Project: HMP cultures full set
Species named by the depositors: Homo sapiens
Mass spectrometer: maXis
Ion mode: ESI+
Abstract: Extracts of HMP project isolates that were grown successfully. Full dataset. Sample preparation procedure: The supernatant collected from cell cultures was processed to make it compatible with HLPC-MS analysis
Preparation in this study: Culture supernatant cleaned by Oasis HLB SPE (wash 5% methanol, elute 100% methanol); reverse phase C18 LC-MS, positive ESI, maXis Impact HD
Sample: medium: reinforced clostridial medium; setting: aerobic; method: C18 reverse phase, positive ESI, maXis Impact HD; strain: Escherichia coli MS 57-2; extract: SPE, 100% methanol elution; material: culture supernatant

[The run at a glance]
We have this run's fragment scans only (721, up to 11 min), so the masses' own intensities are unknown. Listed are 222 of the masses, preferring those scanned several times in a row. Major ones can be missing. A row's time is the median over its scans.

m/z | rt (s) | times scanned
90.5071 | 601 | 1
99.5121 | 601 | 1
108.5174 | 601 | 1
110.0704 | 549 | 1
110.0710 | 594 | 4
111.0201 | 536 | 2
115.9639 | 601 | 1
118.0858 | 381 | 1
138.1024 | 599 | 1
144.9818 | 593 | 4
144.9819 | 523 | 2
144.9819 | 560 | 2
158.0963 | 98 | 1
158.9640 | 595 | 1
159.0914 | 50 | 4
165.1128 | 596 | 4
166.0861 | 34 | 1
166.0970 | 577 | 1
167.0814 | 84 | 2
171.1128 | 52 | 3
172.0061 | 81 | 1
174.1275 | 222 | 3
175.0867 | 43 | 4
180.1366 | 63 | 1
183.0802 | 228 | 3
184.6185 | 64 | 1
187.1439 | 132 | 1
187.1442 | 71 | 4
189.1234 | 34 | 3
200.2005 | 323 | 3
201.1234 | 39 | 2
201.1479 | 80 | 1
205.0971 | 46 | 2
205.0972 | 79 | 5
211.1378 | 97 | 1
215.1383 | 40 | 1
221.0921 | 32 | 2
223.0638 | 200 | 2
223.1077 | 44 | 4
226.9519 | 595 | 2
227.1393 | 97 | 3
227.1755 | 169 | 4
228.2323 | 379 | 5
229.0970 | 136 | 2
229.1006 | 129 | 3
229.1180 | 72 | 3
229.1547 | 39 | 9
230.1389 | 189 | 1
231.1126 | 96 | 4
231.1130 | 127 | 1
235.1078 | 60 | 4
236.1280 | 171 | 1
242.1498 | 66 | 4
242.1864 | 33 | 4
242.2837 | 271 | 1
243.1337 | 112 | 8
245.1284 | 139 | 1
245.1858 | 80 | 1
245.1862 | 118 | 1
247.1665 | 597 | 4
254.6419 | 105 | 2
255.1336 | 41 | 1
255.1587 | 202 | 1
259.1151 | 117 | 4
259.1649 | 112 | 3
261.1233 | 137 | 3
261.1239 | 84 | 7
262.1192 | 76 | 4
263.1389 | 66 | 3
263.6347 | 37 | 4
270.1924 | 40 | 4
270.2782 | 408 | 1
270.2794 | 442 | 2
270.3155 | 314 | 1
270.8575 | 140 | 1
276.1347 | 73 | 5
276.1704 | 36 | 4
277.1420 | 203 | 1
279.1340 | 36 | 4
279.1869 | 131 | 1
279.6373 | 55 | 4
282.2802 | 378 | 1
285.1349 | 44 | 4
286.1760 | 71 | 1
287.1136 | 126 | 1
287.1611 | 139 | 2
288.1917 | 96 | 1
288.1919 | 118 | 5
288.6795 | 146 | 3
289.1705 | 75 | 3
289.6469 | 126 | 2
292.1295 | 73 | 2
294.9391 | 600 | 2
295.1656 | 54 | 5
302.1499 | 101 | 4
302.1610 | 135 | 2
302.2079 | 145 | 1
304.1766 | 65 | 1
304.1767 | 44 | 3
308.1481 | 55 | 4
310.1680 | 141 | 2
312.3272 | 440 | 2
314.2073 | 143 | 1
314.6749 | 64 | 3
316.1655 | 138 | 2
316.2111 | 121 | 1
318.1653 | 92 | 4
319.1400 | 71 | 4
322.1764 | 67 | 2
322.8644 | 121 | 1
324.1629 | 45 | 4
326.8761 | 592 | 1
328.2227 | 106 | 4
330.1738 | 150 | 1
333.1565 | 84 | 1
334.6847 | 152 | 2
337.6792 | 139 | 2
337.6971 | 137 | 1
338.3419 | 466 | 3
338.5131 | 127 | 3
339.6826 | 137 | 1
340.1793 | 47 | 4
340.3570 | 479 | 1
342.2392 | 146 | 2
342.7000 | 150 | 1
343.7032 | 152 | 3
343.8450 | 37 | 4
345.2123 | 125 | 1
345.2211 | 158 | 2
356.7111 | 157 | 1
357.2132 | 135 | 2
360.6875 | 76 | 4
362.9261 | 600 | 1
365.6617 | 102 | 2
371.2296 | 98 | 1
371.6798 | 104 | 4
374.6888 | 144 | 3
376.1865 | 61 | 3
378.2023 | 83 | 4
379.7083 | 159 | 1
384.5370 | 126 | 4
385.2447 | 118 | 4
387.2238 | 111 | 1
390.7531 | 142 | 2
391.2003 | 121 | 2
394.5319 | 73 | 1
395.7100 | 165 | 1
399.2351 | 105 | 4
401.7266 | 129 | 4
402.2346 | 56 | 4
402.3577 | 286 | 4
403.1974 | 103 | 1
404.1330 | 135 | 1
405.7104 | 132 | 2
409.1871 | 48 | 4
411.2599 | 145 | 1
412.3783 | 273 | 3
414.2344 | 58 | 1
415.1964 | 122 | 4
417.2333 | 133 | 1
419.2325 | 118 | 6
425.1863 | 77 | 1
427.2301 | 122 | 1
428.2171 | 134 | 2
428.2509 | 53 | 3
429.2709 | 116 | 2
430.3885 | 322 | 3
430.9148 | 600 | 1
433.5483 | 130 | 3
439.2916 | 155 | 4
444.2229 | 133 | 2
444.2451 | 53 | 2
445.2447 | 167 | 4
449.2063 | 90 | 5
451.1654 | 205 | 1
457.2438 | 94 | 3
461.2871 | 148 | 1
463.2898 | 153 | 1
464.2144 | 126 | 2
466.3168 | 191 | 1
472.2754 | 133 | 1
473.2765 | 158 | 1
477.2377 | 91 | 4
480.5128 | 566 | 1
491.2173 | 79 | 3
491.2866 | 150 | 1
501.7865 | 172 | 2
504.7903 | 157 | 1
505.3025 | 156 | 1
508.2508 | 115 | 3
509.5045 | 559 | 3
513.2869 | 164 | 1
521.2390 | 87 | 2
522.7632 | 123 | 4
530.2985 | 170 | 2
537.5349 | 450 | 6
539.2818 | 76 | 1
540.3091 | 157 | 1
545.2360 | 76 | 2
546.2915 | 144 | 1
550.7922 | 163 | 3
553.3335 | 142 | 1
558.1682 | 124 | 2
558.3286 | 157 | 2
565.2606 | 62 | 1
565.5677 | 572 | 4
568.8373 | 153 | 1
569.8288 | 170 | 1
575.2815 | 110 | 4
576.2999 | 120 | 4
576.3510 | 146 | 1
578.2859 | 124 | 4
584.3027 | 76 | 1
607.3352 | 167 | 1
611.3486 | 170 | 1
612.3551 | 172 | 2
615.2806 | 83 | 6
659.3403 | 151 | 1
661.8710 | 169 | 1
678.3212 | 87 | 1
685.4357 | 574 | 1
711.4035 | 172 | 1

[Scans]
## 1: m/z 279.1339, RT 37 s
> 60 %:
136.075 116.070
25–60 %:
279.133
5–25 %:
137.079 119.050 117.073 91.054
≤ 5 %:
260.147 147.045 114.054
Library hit: tyrosyl-proline; C14H18N2O4; [M+H]+; NC(Cc1ccc(O)cc1)C(=O)N1CCCC1C(=O)O. (Organic acids and derivatives > Carboxylic acids and derivatives).
Peak formulas, by exact mass:
- 91.054: C7H7+ benzyl/tropylium
- 114.054: C5H8NO2+ (piece *N1CCCC1C(=O)O)
- 116.070: C5H10NO2+ (piece *N1CCCC1C(=O)O)
- 119.050: C8H7O+
- 136.075: C8H10NO+ tyrosine immonium
- 279.133: C14H19N2O4+ precursor

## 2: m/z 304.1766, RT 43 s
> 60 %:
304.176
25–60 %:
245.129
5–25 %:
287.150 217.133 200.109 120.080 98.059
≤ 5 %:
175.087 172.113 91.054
[M+H]+ of C15H21N5O2; probably N=C(N)NCCCC1NC(=O)C(Cc2ccccc2)NC1=O or a near isomer. Class: Carboxylic acids and derivatives.
Peak formulas, by exact mass:
- 91.054: C7H7+
- 98.059: C5H8NO+
- 172.113: C12H14N+
- 175.087: C10H11N2O+
- 217.133: C13H17N2O+ loss of C2H5N3O
- 245.129: C14H17N2O2+ loss of CH5N3
- 287.150: C15H19N4O2+ loss of NH3
- 304.176: C15H22N5O2+ precursor

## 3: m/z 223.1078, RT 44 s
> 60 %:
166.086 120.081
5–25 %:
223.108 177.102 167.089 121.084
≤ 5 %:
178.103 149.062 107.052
[M+H]+, C11H14N2O3, C(=O)(CN)NC(Cc1ccccc1)C(=O)O, Glycyl-L-phenylalanine [level 2] Isomers are not excluded.
Peak formulas, by exact mass:
- 166.086: C9H12NO2+ (piece *NC(Cc1ccccc1)C(=O)O)
- 177.102: C10H13N2O+ loss of CH2O2
- 223.108: C11H15N2O3+ precursor

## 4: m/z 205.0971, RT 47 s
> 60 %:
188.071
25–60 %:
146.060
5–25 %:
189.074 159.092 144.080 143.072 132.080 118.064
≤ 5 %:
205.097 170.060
Tryptophan, C11H12N2O2, [M+H]+, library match (level 2). SMILES NC(Cc1c[nH]c2ccccc12)C(=O)O Ambiguous: O=C(O)CNCc1c[nH]c2ccccc12 fits too.
Peak formulas, by exact mass:
- 118.064: C8H8N+ loss of C3H5NO2
- 132.080: C9H10N+ loss of C2H3NO2
- 144.080: C10H10N+ loss of CH3NO2
- 146.060: C9H8NO+ loss of C2H5NO
- 159.092: C10H11N2+ loss of CH2O2
- 170.060: C11H8NO+ loss of H2O + NH3
- 188.071: C11H10NO2+ loss of NH3
- 205.097: C11H13N2O2+ precursor

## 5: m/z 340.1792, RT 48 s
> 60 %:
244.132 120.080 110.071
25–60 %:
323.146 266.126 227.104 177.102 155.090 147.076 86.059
Tentatively Alogliptin, Cn1c(=O)cc(N2CCCC(N)C2)n(Cc2ccccc2C#N)c1=O or a related isomer (C18H21N5O2, [M+H]+). A better scan would help confirm this.
Peak formulas, by exact mass:
- 86.059: C4H8NO+
- 110.071: C5H8N3+
- 177.102: C10H13N2O+
- 227.104: C13H13N3O+•
- 244.132: C15H18NO2+ loss of C3H4N4
- 266.126: C16H16N3O+ loss of C2H6N2O
Structure candidates for C18H21N5O2 [M+H]+, most likely first:
- Alogliptin, Cn1c(=O)cc(N2CCCC(N)C2)n(Cc2ccccc2C#N)c1=O 0.38
- not listed 0.62

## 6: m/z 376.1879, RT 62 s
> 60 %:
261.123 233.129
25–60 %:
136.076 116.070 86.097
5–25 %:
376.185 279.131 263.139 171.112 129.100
Tentatively Pro-Tyr-Pro, O=C(NC(Cc1ccc(O)cc1)C(=O)N1CCCC1C(=O)O)C1CCCN1 or a related isomer (C19H25N3O5, [M+H]+).
Peak formulas, by exact mass:
- 86.097: C5H12N+
- 116.070: C5H10NO2+
- 136.076: C8H10NO+
- 171.112: C8H15N2O2+
- 233.129: C13H17N2O2+
- 261.123: C14H17N2O3+
- 263.139: C14H19N2O3+
- 279.131: C14H19N2O4+ loss of C5H7NO

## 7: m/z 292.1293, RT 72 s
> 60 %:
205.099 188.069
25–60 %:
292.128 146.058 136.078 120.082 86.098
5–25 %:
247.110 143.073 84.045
Tentatively NC(CO)C(=O)NC(Cc1c[nH]c2ccccc12)C(=O)O or a related isomer (C14H17N3O4, [M+H]+). Class: Carboxylic acids and derivatives.
Peak formulas, by exact mass:
- 84.045: C4H6NO+
- 143.073: C10H9N+•
- 146.058: C9H8NO+
- 188.069: C11H10NO2+
- 292.128: C14H18N3O4+ precursor

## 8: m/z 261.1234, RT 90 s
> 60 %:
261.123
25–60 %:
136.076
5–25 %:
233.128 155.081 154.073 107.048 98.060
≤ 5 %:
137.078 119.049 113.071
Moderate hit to cyclo(tyrosyl-prolyl), O=C1C(Cc2ccc(O)cc2)N=C(O)C2CCCN12; C14H16N2O3 as [M+H]+. The formula is firmer than the structure. Compound class: Organic acids and derivatives / Carboxylic acids and derivatives.
Peak formulas, by exact mass:
- 98.060: C5H8NO+
- 107.048: C7H7O+
- 113.071: C5H9N2O+
- 119.049: C8H7O+
- 136.076: C8H10NO+
- 154.073: C7H10N2O2+•
- 155.081: C7H11N2O2+
- 233.128: C13H17N2O2+ loss of CO
- 261.123: C14H17N2O3+ precursor

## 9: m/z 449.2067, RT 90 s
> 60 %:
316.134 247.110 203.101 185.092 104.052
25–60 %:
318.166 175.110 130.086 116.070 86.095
[M+H]+ of C18H32N4O7S; probably CSCCC(NC(=O)C(NC(=O)C(N)C(C)O)C(C)O)C(=O)N1CCCC1C(=O)O or a near isomer. Class: Carboxylic acids and derivatives.
Peak formulas, by exact mass:
- 86.095: C5H12N+
- 104.052: C4H10NS+
- 116.070: C5H10NO2+
- 130.086: C6H12NO2+
- 175.110: C10H13N3+•
- 185.092: C8H13N2O3+
- 203.101: C8H15N2O4+
- 247.110: C10H19N2O3S+
- 318.166: C13H24N3O6+

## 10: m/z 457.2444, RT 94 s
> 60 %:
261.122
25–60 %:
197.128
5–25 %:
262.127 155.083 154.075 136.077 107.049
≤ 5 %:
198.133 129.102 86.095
Tentatively Mabetailiamide, CC(C)C1NC(=O)C2CCCN2C(=O)C(Cc2ccc(O)cc2)NC(=O)C2CCCN2C1=O or a related isomer (C24H32N4O5, [M+H]+). Class: Carboxylic acids and derivatives.
Peak formulas, by exact mass:
- 107.049: C7H7O+
- 197.128: C10H17N2O2+
- 261.122: C14H17N2O3+

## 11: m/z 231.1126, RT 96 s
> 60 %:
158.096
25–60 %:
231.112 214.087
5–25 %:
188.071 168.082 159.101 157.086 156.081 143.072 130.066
Putatively Tetrahydroharman-3-carboxylic acid (C13H14N2O2, [M+H]+): CC1NC(C(=O)O)Cc2c1[nH]c1ccccc21 No standard was run, so an isomer is possible.
Peak formulas, by exact mass:
- 130.066: C9H8N+ indolylmethyl (quinolinium)
- 143.072: C10H9N+•
- 156.081: C11H10N+ loss of C2H5NO2
- 158.096: C11H12N+ loss of C2H3NO2
- 188.071: C11H10NO2+ loss of C2H5N
- 214.087: C13H12NO2+ loss of NH3
- 231.112: C13H15N2O2+ precursor

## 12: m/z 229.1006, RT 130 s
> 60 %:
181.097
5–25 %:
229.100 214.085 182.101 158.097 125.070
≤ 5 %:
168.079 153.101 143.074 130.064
Tentatively cyclo(methionylpropyl), CSCCC1NC(=O)C2CCCN2C1=O or a related isomer (C10H16N2O2S, [M+H]+). Class: Carboxylic acids and derivatives.
Peak formulas, by exact mass:
- 125.070: C6H9N2O+
- 130.064: C9H8N+
- 153.101: C8H13N2O+ loss of C2H4OS
- 181.097: C9H13N2O2+ loss of CH4S
- 229.100: C10H17N2O2S+ precursor

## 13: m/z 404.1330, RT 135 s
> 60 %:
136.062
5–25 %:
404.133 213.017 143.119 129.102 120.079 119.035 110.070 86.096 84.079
Tentatively B-Factor, CCCCOP(=O)(O)OC1C(CO)OC(n2cnc3c(N)ncnc32)C1O or a related isomer (C14H22N5O7P, [M+H]+). Class: Purine nucleotides.
Peak formulas, by exact mass:
- 84.079: C5H10N+
- 86.096: C5H12N+
- 110.070: C5H8N3+
- 119.035: C5H3N4+
- 129.102: C6H13N2O+
- 136.062: C5H6N5+
- 404.133: C14H23N5O7P+ precursor
Structure candidates for C14H22N5O7P [M+H]+, most likely first:
- B-Factor, CCCCOP(=O)(O)OC1C(CO)OC(n2cnc3c(N)ncnc32)C1O 0.22
- CCCCOC1C(OP(=O)(O)O)C(CO)OC1n1cnc2c(N)ncnc21 (in silico) 0.08
- not listed 0.70

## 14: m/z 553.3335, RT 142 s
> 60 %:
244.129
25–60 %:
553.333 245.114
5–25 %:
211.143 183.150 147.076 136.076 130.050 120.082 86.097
Tentatively CC(C)CC(N)C(=O)N1CCCC1C(=O)NC(C(=O)N1CCCC1C(=O)NC(CCC(N)=O)C(=O)O)C(C)C or a related isomer (C26H44N6O7, [M+H]+).
Peak formulas, by exact mass:
- 86.097: C5H12N+
- 130.050: C5H8NO3+
- 136.076: C8H10NO+
- 147.076: C5H11N2O3+
- 211.143: C11H19N2O2+
- 244.129: C10H18N3O4+
- 553.333: C26H45N6O7+ precursor

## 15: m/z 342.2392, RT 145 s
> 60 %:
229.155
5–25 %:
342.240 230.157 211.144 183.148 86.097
Neutral formula C17H31N3O4 ([M+H]+); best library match diprotin A, SMILES CCC(C)C(N)C(=O)N1CCCC1C(=O)NC(C(=O)O)C(C)CC. A positional isomer or stereoisomer could give the same spectrum.
Peak formulas, by exact mass:
- 86.097: C5H12N+
- 183.148: C10H19N2O+
- 211.144: C11H19N2O2+
- 229.155: C11H21N2O3+
- 342.240: C17H32N3O4+ precursor

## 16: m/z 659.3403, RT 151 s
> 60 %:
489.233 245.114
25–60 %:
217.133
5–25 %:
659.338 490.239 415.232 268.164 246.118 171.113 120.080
[M+H]+ of C32H46N6O9; probably CC(NC(=O)C(N)C(C)C)C(=O)N1CCCC1C(=O)NC(Cc1ccccc1)C(=O)N1CCCC1C(=O)NC(CCC(=O)O)C(=O)O or a near isomer. Class: Carboxylic acids and derivatives.
Peak formulas, by exact mass:
- 171.113: C8H15N2O2+
- 217.133: C13H17N2O+
- 268.164: C13H22N3O3+
- 659.338: C32H47N6O9+ precursor

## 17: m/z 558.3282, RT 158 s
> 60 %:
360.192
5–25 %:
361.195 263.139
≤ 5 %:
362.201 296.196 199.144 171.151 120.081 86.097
[M+H]+ of C29H43N5O6; probably CC(C)C(N)C(=O)NC(C(=O)N1CCCC1C(=O)N1CCCC1C(=O)NC(Cc1ccccc1)C(=O)O)C(C)C or a near isomer.
Peak formulas, by exact mass:
- 263.139: C14H19N2O3+
- 360.192: C19H26N3O4+

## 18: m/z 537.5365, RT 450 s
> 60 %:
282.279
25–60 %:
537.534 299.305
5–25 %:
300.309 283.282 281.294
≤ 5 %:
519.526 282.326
Tentatively N-[2-(hexadecanoylamino)ethyl]hexadecanamide, CCCCCCCCCCCCCCCC(=O)NCCNC(=O)CCCCCCCCCCCCCCC or a related isomer (C34H68N2O2, [M+H]+). Class: Fatty Acyls.
Peak formulas, by exact mass:
- 281.294: C18H37N2+
- 282.279: C18H36NO+
- 299.305: C18H39N2O+
- 537.534: C34H69N2O2+ precursor

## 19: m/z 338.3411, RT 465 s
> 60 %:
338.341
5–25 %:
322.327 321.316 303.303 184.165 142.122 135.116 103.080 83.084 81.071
Probably FA 22:1 amide, C22H43NO, as [M+H]+.

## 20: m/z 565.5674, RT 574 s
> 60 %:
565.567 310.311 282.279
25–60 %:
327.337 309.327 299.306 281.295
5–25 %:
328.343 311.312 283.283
[M+H]+ of C36H72N2O2; probably N-[2-(hexadecanoylamino)ethyl]octadecanamide, CCCCCCCCCCCCCCCCCC(=O)NCCNC(=O)CCCCCCCCCCCCCCC or a near isomer.
Peak formulas, by exact mass:
- 281.295: C18H37N2+
- 282.279: C18H36NO+
- 299.306: C18H39N2O+
- 309.327: C20H41N2+
- 310.311: C20H40NO+
- 327.337: C20H43N2O+
- 565.567: C36H73N2O2+ precursor

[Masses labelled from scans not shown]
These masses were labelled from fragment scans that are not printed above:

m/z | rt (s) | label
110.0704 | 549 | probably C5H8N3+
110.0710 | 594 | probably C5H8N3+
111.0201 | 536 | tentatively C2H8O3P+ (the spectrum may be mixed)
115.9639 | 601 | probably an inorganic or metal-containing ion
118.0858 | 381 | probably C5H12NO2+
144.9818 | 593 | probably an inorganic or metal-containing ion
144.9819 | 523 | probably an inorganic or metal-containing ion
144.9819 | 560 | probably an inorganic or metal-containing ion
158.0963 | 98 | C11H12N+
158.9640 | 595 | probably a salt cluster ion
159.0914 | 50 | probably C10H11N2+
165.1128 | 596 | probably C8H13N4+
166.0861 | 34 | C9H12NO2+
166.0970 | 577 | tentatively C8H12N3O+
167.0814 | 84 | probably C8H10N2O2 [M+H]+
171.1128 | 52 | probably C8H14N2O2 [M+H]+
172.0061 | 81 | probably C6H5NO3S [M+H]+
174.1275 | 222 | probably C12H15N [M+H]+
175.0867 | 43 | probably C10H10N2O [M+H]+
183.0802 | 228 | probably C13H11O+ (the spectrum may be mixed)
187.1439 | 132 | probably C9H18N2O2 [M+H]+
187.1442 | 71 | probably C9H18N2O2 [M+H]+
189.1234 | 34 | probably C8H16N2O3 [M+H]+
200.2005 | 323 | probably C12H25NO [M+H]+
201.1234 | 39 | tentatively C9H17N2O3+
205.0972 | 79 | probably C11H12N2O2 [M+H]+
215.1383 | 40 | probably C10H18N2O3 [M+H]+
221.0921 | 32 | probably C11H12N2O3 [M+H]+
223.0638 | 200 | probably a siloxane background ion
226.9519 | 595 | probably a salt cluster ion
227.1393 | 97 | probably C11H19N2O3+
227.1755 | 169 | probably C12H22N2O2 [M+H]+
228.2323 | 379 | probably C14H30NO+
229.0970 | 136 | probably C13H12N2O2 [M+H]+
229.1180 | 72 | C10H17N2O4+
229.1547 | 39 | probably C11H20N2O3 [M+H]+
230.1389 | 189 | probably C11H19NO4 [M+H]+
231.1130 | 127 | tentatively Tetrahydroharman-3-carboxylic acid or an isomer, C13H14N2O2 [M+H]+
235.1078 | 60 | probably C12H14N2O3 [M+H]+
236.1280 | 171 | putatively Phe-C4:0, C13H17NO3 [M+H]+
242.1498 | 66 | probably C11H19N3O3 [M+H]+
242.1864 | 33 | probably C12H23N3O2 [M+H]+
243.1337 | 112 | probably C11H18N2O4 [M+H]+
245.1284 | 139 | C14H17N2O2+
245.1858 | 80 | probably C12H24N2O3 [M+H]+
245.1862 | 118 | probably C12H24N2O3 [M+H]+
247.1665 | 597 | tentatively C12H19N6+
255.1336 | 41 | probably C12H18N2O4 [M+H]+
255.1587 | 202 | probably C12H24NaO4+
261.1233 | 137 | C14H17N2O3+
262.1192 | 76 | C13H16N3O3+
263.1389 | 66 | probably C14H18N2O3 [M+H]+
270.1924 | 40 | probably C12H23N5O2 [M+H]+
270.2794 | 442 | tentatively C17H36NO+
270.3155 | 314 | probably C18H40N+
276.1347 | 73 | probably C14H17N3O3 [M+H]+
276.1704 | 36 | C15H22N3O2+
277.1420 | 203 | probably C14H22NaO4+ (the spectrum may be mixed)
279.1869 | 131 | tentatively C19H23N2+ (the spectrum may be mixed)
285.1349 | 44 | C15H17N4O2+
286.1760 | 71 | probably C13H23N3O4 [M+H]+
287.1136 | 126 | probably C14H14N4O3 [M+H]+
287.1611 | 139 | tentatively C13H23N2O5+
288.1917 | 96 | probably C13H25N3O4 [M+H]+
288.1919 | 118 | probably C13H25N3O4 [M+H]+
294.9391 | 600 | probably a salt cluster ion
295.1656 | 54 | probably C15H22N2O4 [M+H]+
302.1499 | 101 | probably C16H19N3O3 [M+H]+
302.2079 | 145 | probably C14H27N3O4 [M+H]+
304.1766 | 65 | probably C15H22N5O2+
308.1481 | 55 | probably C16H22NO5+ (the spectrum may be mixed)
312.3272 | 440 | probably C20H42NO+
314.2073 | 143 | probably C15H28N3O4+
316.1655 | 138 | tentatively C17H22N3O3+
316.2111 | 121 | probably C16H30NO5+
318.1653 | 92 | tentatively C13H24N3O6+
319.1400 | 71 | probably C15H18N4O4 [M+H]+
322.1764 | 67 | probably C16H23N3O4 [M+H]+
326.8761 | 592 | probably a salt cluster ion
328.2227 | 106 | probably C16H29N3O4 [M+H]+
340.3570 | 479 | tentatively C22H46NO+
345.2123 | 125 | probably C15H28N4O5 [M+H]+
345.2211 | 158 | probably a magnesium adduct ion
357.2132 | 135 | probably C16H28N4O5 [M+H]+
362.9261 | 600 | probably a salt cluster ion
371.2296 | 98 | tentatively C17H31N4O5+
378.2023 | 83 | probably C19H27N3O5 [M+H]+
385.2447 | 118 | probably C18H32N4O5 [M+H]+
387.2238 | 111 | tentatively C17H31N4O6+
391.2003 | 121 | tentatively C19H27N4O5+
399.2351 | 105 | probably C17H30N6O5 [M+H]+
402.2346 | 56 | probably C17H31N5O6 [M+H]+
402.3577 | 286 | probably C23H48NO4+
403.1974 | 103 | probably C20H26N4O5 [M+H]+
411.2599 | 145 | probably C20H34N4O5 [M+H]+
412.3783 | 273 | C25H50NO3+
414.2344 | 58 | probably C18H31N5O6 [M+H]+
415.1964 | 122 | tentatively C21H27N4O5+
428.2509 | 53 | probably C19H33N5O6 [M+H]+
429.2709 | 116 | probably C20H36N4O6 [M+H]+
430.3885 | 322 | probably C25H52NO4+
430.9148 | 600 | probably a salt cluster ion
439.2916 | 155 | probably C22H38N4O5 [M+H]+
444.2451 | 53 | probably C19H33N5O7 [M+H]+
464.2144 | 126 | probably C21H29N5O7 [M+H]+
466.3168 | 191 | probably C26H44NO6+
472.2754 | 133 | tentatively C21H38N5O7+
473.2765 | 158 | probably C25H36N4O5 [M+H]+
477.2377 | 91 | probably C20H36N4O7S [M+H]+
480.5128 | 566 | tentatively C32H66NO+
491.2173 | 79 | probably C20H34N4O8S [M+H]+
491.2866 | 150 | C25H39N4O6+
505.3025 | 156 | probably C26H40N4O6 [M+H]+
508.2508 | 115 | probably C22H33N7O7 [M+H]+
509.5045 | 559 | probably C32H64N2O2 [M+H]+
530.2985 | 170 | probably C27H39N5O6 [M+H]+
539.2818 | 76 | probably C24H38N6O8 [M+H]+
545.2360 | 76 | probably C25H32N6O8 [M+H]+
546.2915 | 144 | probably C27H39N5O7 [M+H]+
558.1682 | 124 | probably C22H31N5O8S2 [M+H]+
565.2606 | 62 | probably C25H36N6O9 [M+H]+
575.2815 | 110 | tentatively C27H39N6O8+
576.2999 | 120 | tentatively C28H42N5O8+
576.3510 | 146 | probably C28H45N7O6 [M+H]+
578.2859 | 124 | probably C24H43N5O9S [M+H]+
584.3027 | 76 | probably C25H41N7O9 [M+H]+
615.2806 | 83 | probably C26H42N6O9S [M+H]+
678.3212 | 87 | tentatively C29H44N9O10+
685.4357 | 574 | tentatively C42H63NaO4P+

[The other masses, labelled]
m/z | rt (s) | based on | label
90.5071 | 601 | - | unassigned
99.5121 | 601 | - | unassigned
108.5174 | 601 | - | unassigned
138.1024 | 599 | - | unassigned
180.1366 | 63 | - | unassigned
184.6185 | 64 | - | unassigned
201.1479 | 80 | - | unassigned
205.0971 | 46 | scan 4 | putatively Tryptophan or an isomer, C11H12N2O2 [M+H]+
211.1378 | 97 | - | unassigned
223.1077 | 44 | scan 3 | putatively Glycyl-L-phenylalanine, C11H14N2O3 [M+H]+
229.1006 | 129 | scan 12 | tentatively cyclo(methionylpropyl) or an isomer, C10H16N2O2S [M+H]+
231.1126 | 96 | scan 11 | putatively Tetrahydroharman-3-carboxylic acid, C13H14N2O2 [M+H]+
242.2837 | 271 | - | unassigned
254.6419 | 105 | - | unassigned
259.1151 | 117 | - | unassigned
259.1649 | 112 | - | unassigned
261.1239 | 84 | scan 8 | tentatively cyclo(tyrosyl-prolyl) or an isomer, C14H16N2O3 [M+H]+
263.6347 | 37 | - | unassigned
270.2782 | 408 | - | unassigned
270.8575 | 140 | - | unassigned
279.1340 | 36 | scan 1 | putatively tyrosyl-proline, C14H18N2O4 [M+H]+
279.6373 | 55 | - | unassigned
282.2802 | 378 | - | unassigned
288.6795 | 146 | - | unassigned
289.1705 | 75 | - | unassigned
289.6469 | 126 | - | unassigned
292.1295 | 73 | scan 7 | tentatively NC(CO)C(=O)NC(Cc1c[nH]c2ccccc12)C(=O)O or an isomer, C14H17N3O4 [M+H]+
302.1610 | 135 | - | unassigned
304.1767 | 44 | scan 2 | likely N=C(N)NCCCC1NC(=O)C(Cc2ccccc2)NC1=O or an isomer, C15H21N5O2 [M+H]+
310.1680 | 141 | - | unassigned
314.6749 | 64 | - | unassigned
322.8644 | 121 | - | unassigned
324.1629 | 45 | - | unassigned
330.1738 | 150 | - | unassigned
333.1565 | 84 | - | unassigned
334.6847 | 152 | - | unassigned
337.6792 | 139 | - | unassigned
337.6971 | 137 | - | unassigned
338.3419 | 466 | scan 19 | likely FA 22:1 amide, C22H43NO [M+H]+, usually a lab contaminant
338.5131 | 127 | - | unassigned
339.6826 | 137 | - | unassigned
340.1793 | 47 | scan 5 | tentatively Alogliptin or an isomer, C18H21N5O2 [M+H]+
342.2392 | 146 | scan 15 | putatively diprotin A or an isomer, C17H31N3O4 [M+H]+
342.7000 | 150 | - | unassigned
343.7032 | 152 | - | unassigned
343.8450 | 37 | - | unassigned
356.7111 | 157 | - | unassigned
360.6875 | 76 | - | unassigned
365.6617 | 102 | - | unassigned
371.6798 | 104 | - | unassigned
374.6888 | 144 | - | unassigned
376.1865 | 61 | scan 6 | tentatively Pro-Tyr-Pro or an isomer, C19H25N3O5 [M+H]+
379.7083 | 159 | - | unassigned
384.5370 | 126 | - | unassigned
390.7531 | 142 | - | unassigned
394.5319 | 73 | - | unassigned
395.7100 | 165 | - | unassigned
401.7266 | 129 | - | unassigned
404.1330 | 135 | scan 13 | tentatively B-Factor or an isomer, C14H22N5O7P [M+H]+
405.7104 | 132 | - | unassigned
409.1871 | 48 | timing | probably [2M+H]+ of the molecule that gives 205.0971 (putatively Tryptophan or an isomer)
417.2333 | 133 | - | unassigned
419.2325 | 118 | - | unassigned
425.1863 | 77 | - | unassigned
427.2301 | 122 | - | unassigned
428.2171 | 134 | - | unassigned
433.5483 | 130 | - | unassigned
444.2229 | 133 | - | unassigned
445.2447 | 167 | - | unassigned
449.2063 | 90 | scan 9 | likely CSCCC(NC(=O)C(NC(=O)C(N)C(C)O)C(C)O)C(=O)N1CCCC1C(=O)O or an isomer, C18H32N4O7S [M+H]+
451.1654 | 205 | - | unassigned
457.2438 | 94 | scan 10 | tentatively Mabetailiamide or an isomer, C24H32N4O5 [M+H]+
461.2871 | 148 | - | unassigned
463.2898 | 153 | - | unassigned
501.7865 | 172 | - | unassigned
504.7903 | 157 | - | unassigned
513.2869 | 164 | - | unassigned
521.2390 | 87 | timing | probably [2M+H]+ of the molecule that gives 261.1239 (tentatively cyclo(tyrosyl-prolyl) or an isomer)
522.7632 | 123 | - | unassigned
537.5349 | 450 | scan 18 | tentatively N-[2-(hexadecanoylamino)ethyl]hexadecanamide or an isomer, C34H68N2O2 [M+H]+, usually a lab contaminant
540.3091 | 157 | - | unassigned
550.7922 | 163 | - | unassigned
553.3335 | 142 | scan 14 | tentatively CC(C)CC(N)C(=O)N1CCCC1C(=O)NC(C(=O)N1CCCC1C(=O)NC(CCC(N)=O)C(=O)O)C(C)C or an isomer, C26H44N6O7 [M+H]+
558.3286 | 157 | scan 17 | likely CC(C)C(N)C(=O)NC(C(=O)N1CCCC1C(=O)N1CCCC1C(=O)NC(Cc1ccccc1)C(=O)O)C(C)C or an isomer, C29H43N5O6 [M+H]+
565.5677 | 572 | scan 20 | likely N-[2-(hexadecanoylamino)ethyl]octadecanamide or an isomer, C36H72N2O2 [M+H]+, usually a lab contaminant
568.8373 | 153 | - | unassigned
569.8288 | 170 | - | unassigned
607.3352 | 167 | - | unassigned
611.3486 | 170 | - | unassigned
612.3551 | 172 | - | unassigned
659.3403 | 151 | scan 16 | likely CC(NC(=O)C(N)C(C)C)C(=O)N1CCCC1C(=O)NC(Cc1ccccc1)C(=O)N1CCCC1C(=O)NC(CCC(=O)O)C(=O)O or an isomer, C32H46N6O9 [M+H]+
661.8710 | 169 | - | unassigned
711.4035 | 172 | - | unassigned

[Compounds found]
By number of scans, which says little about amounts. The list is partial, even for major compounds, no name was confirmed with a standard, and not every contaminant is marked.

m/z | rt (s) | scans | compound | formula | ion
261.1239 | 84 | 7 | tentatively cyclo(tyrosyl-prolyl) or an isomer | C14H16N2O3 | [M+H]+
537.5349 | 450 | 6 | tentatively N-[2-(hexadecanoylamino)ethyl]hexadecanamide or an isomer, usually a lab contaminant | C34H68N2O2 | [M+H]+
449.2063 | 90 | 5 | likely CSCCC(NC(=O)C(NC(=O)C(N)C(C)O)C(C)O)C(=O)N1CCCC1C(=O)O or an isomer | C18H32N4O7S | [M+H]+
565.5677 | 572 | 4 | likely N-[2-(hexadecanoylamino)ethyl]octadecanamide or an isomer, usually a lab contaminant | C36H72N2O2 | [M+H]+
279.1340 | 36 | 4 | putatively tyrosyl-proline | C14H18N2O4 | [M+H]+
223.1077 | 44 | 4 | putatively Glycyl-L-phenylalanine | C11H14N2O3 | [M+H]+
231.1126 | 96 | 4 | putatively Tetrahydroharman-3-carboxylic acid | C13H14N2O2 | [M+H]+
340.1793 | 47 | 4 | tentatively Alogliptin or an isomer | C18H21N5O2 | [M+H]+
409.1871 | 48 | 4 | putatively Tryptophan or an isomer | C11H12N2O2 | probably [2M+H]+
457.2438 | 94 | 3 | tentatively Mabetailiamide or an isomer | C24H32N4O5 | [M+H]+
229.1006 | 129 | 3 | tentatively cyclo(methionylpropyl) or an isomer | C10H16N2O2S | [M+H]+
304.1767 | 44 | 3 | likely N=C(N)NCCCC1NC(=O)C(Cc2ccccc2)NC1=O or an isomer | C15H21N5O2 | [M+H]+
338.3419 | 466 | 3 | likely FA 22:1 amide, usually a lab contaminant | C22H43NO | [M+H]+
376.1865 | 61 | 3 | tentatively Pro-Tyr-Pro or an isomer | C19H25N3O5 | [M+H]+
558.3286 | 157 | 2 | likely CC(C)C(N)C(=O)NC(C(=O)N1CCCC1C(=O)N1CCCC1C(=O)NC(Cc1ccccc1)C(=O)O)C(C)C or an isomer | C29H43N5O6 | [M+H]+
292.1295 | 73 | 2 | tentatively NC(CO)C(=O)NC(Cc1c[nH]c2ccccc12)C(=O)O or an isomer | C14H17N3O4 | [M+H]+
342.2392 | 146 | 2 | putatively diprotin A or an isomer | C17H31N3O4 | [M+H]+
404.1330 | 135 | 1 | tentatively B-Factor or an isomer | C14H22N5O7P | [M+H]+
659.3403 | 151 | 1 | likely CC(NC(=O)C(N)C(C)C)C(=O)N1CCCC1C(=O)NC(Cc1ccccc1)C(=O)N1CCCC1C(=O)NC(CCC(=O)O)C(=O)O or an isomer | C32H46N6O9 | [M+H]+
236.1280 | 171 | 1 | putatively Phe-C4:0 | C13H17NO3 | [M+H]+
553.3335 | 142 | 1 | tentatively CC(C)CC(N)C(=O)N1CCCC1C(=O)NC(C(=O)N1CCCC1C(=O)NC(CCC(N)=O)C(=O)O)C(C)C or an isomer | C26H44N6O7 | [M+H]+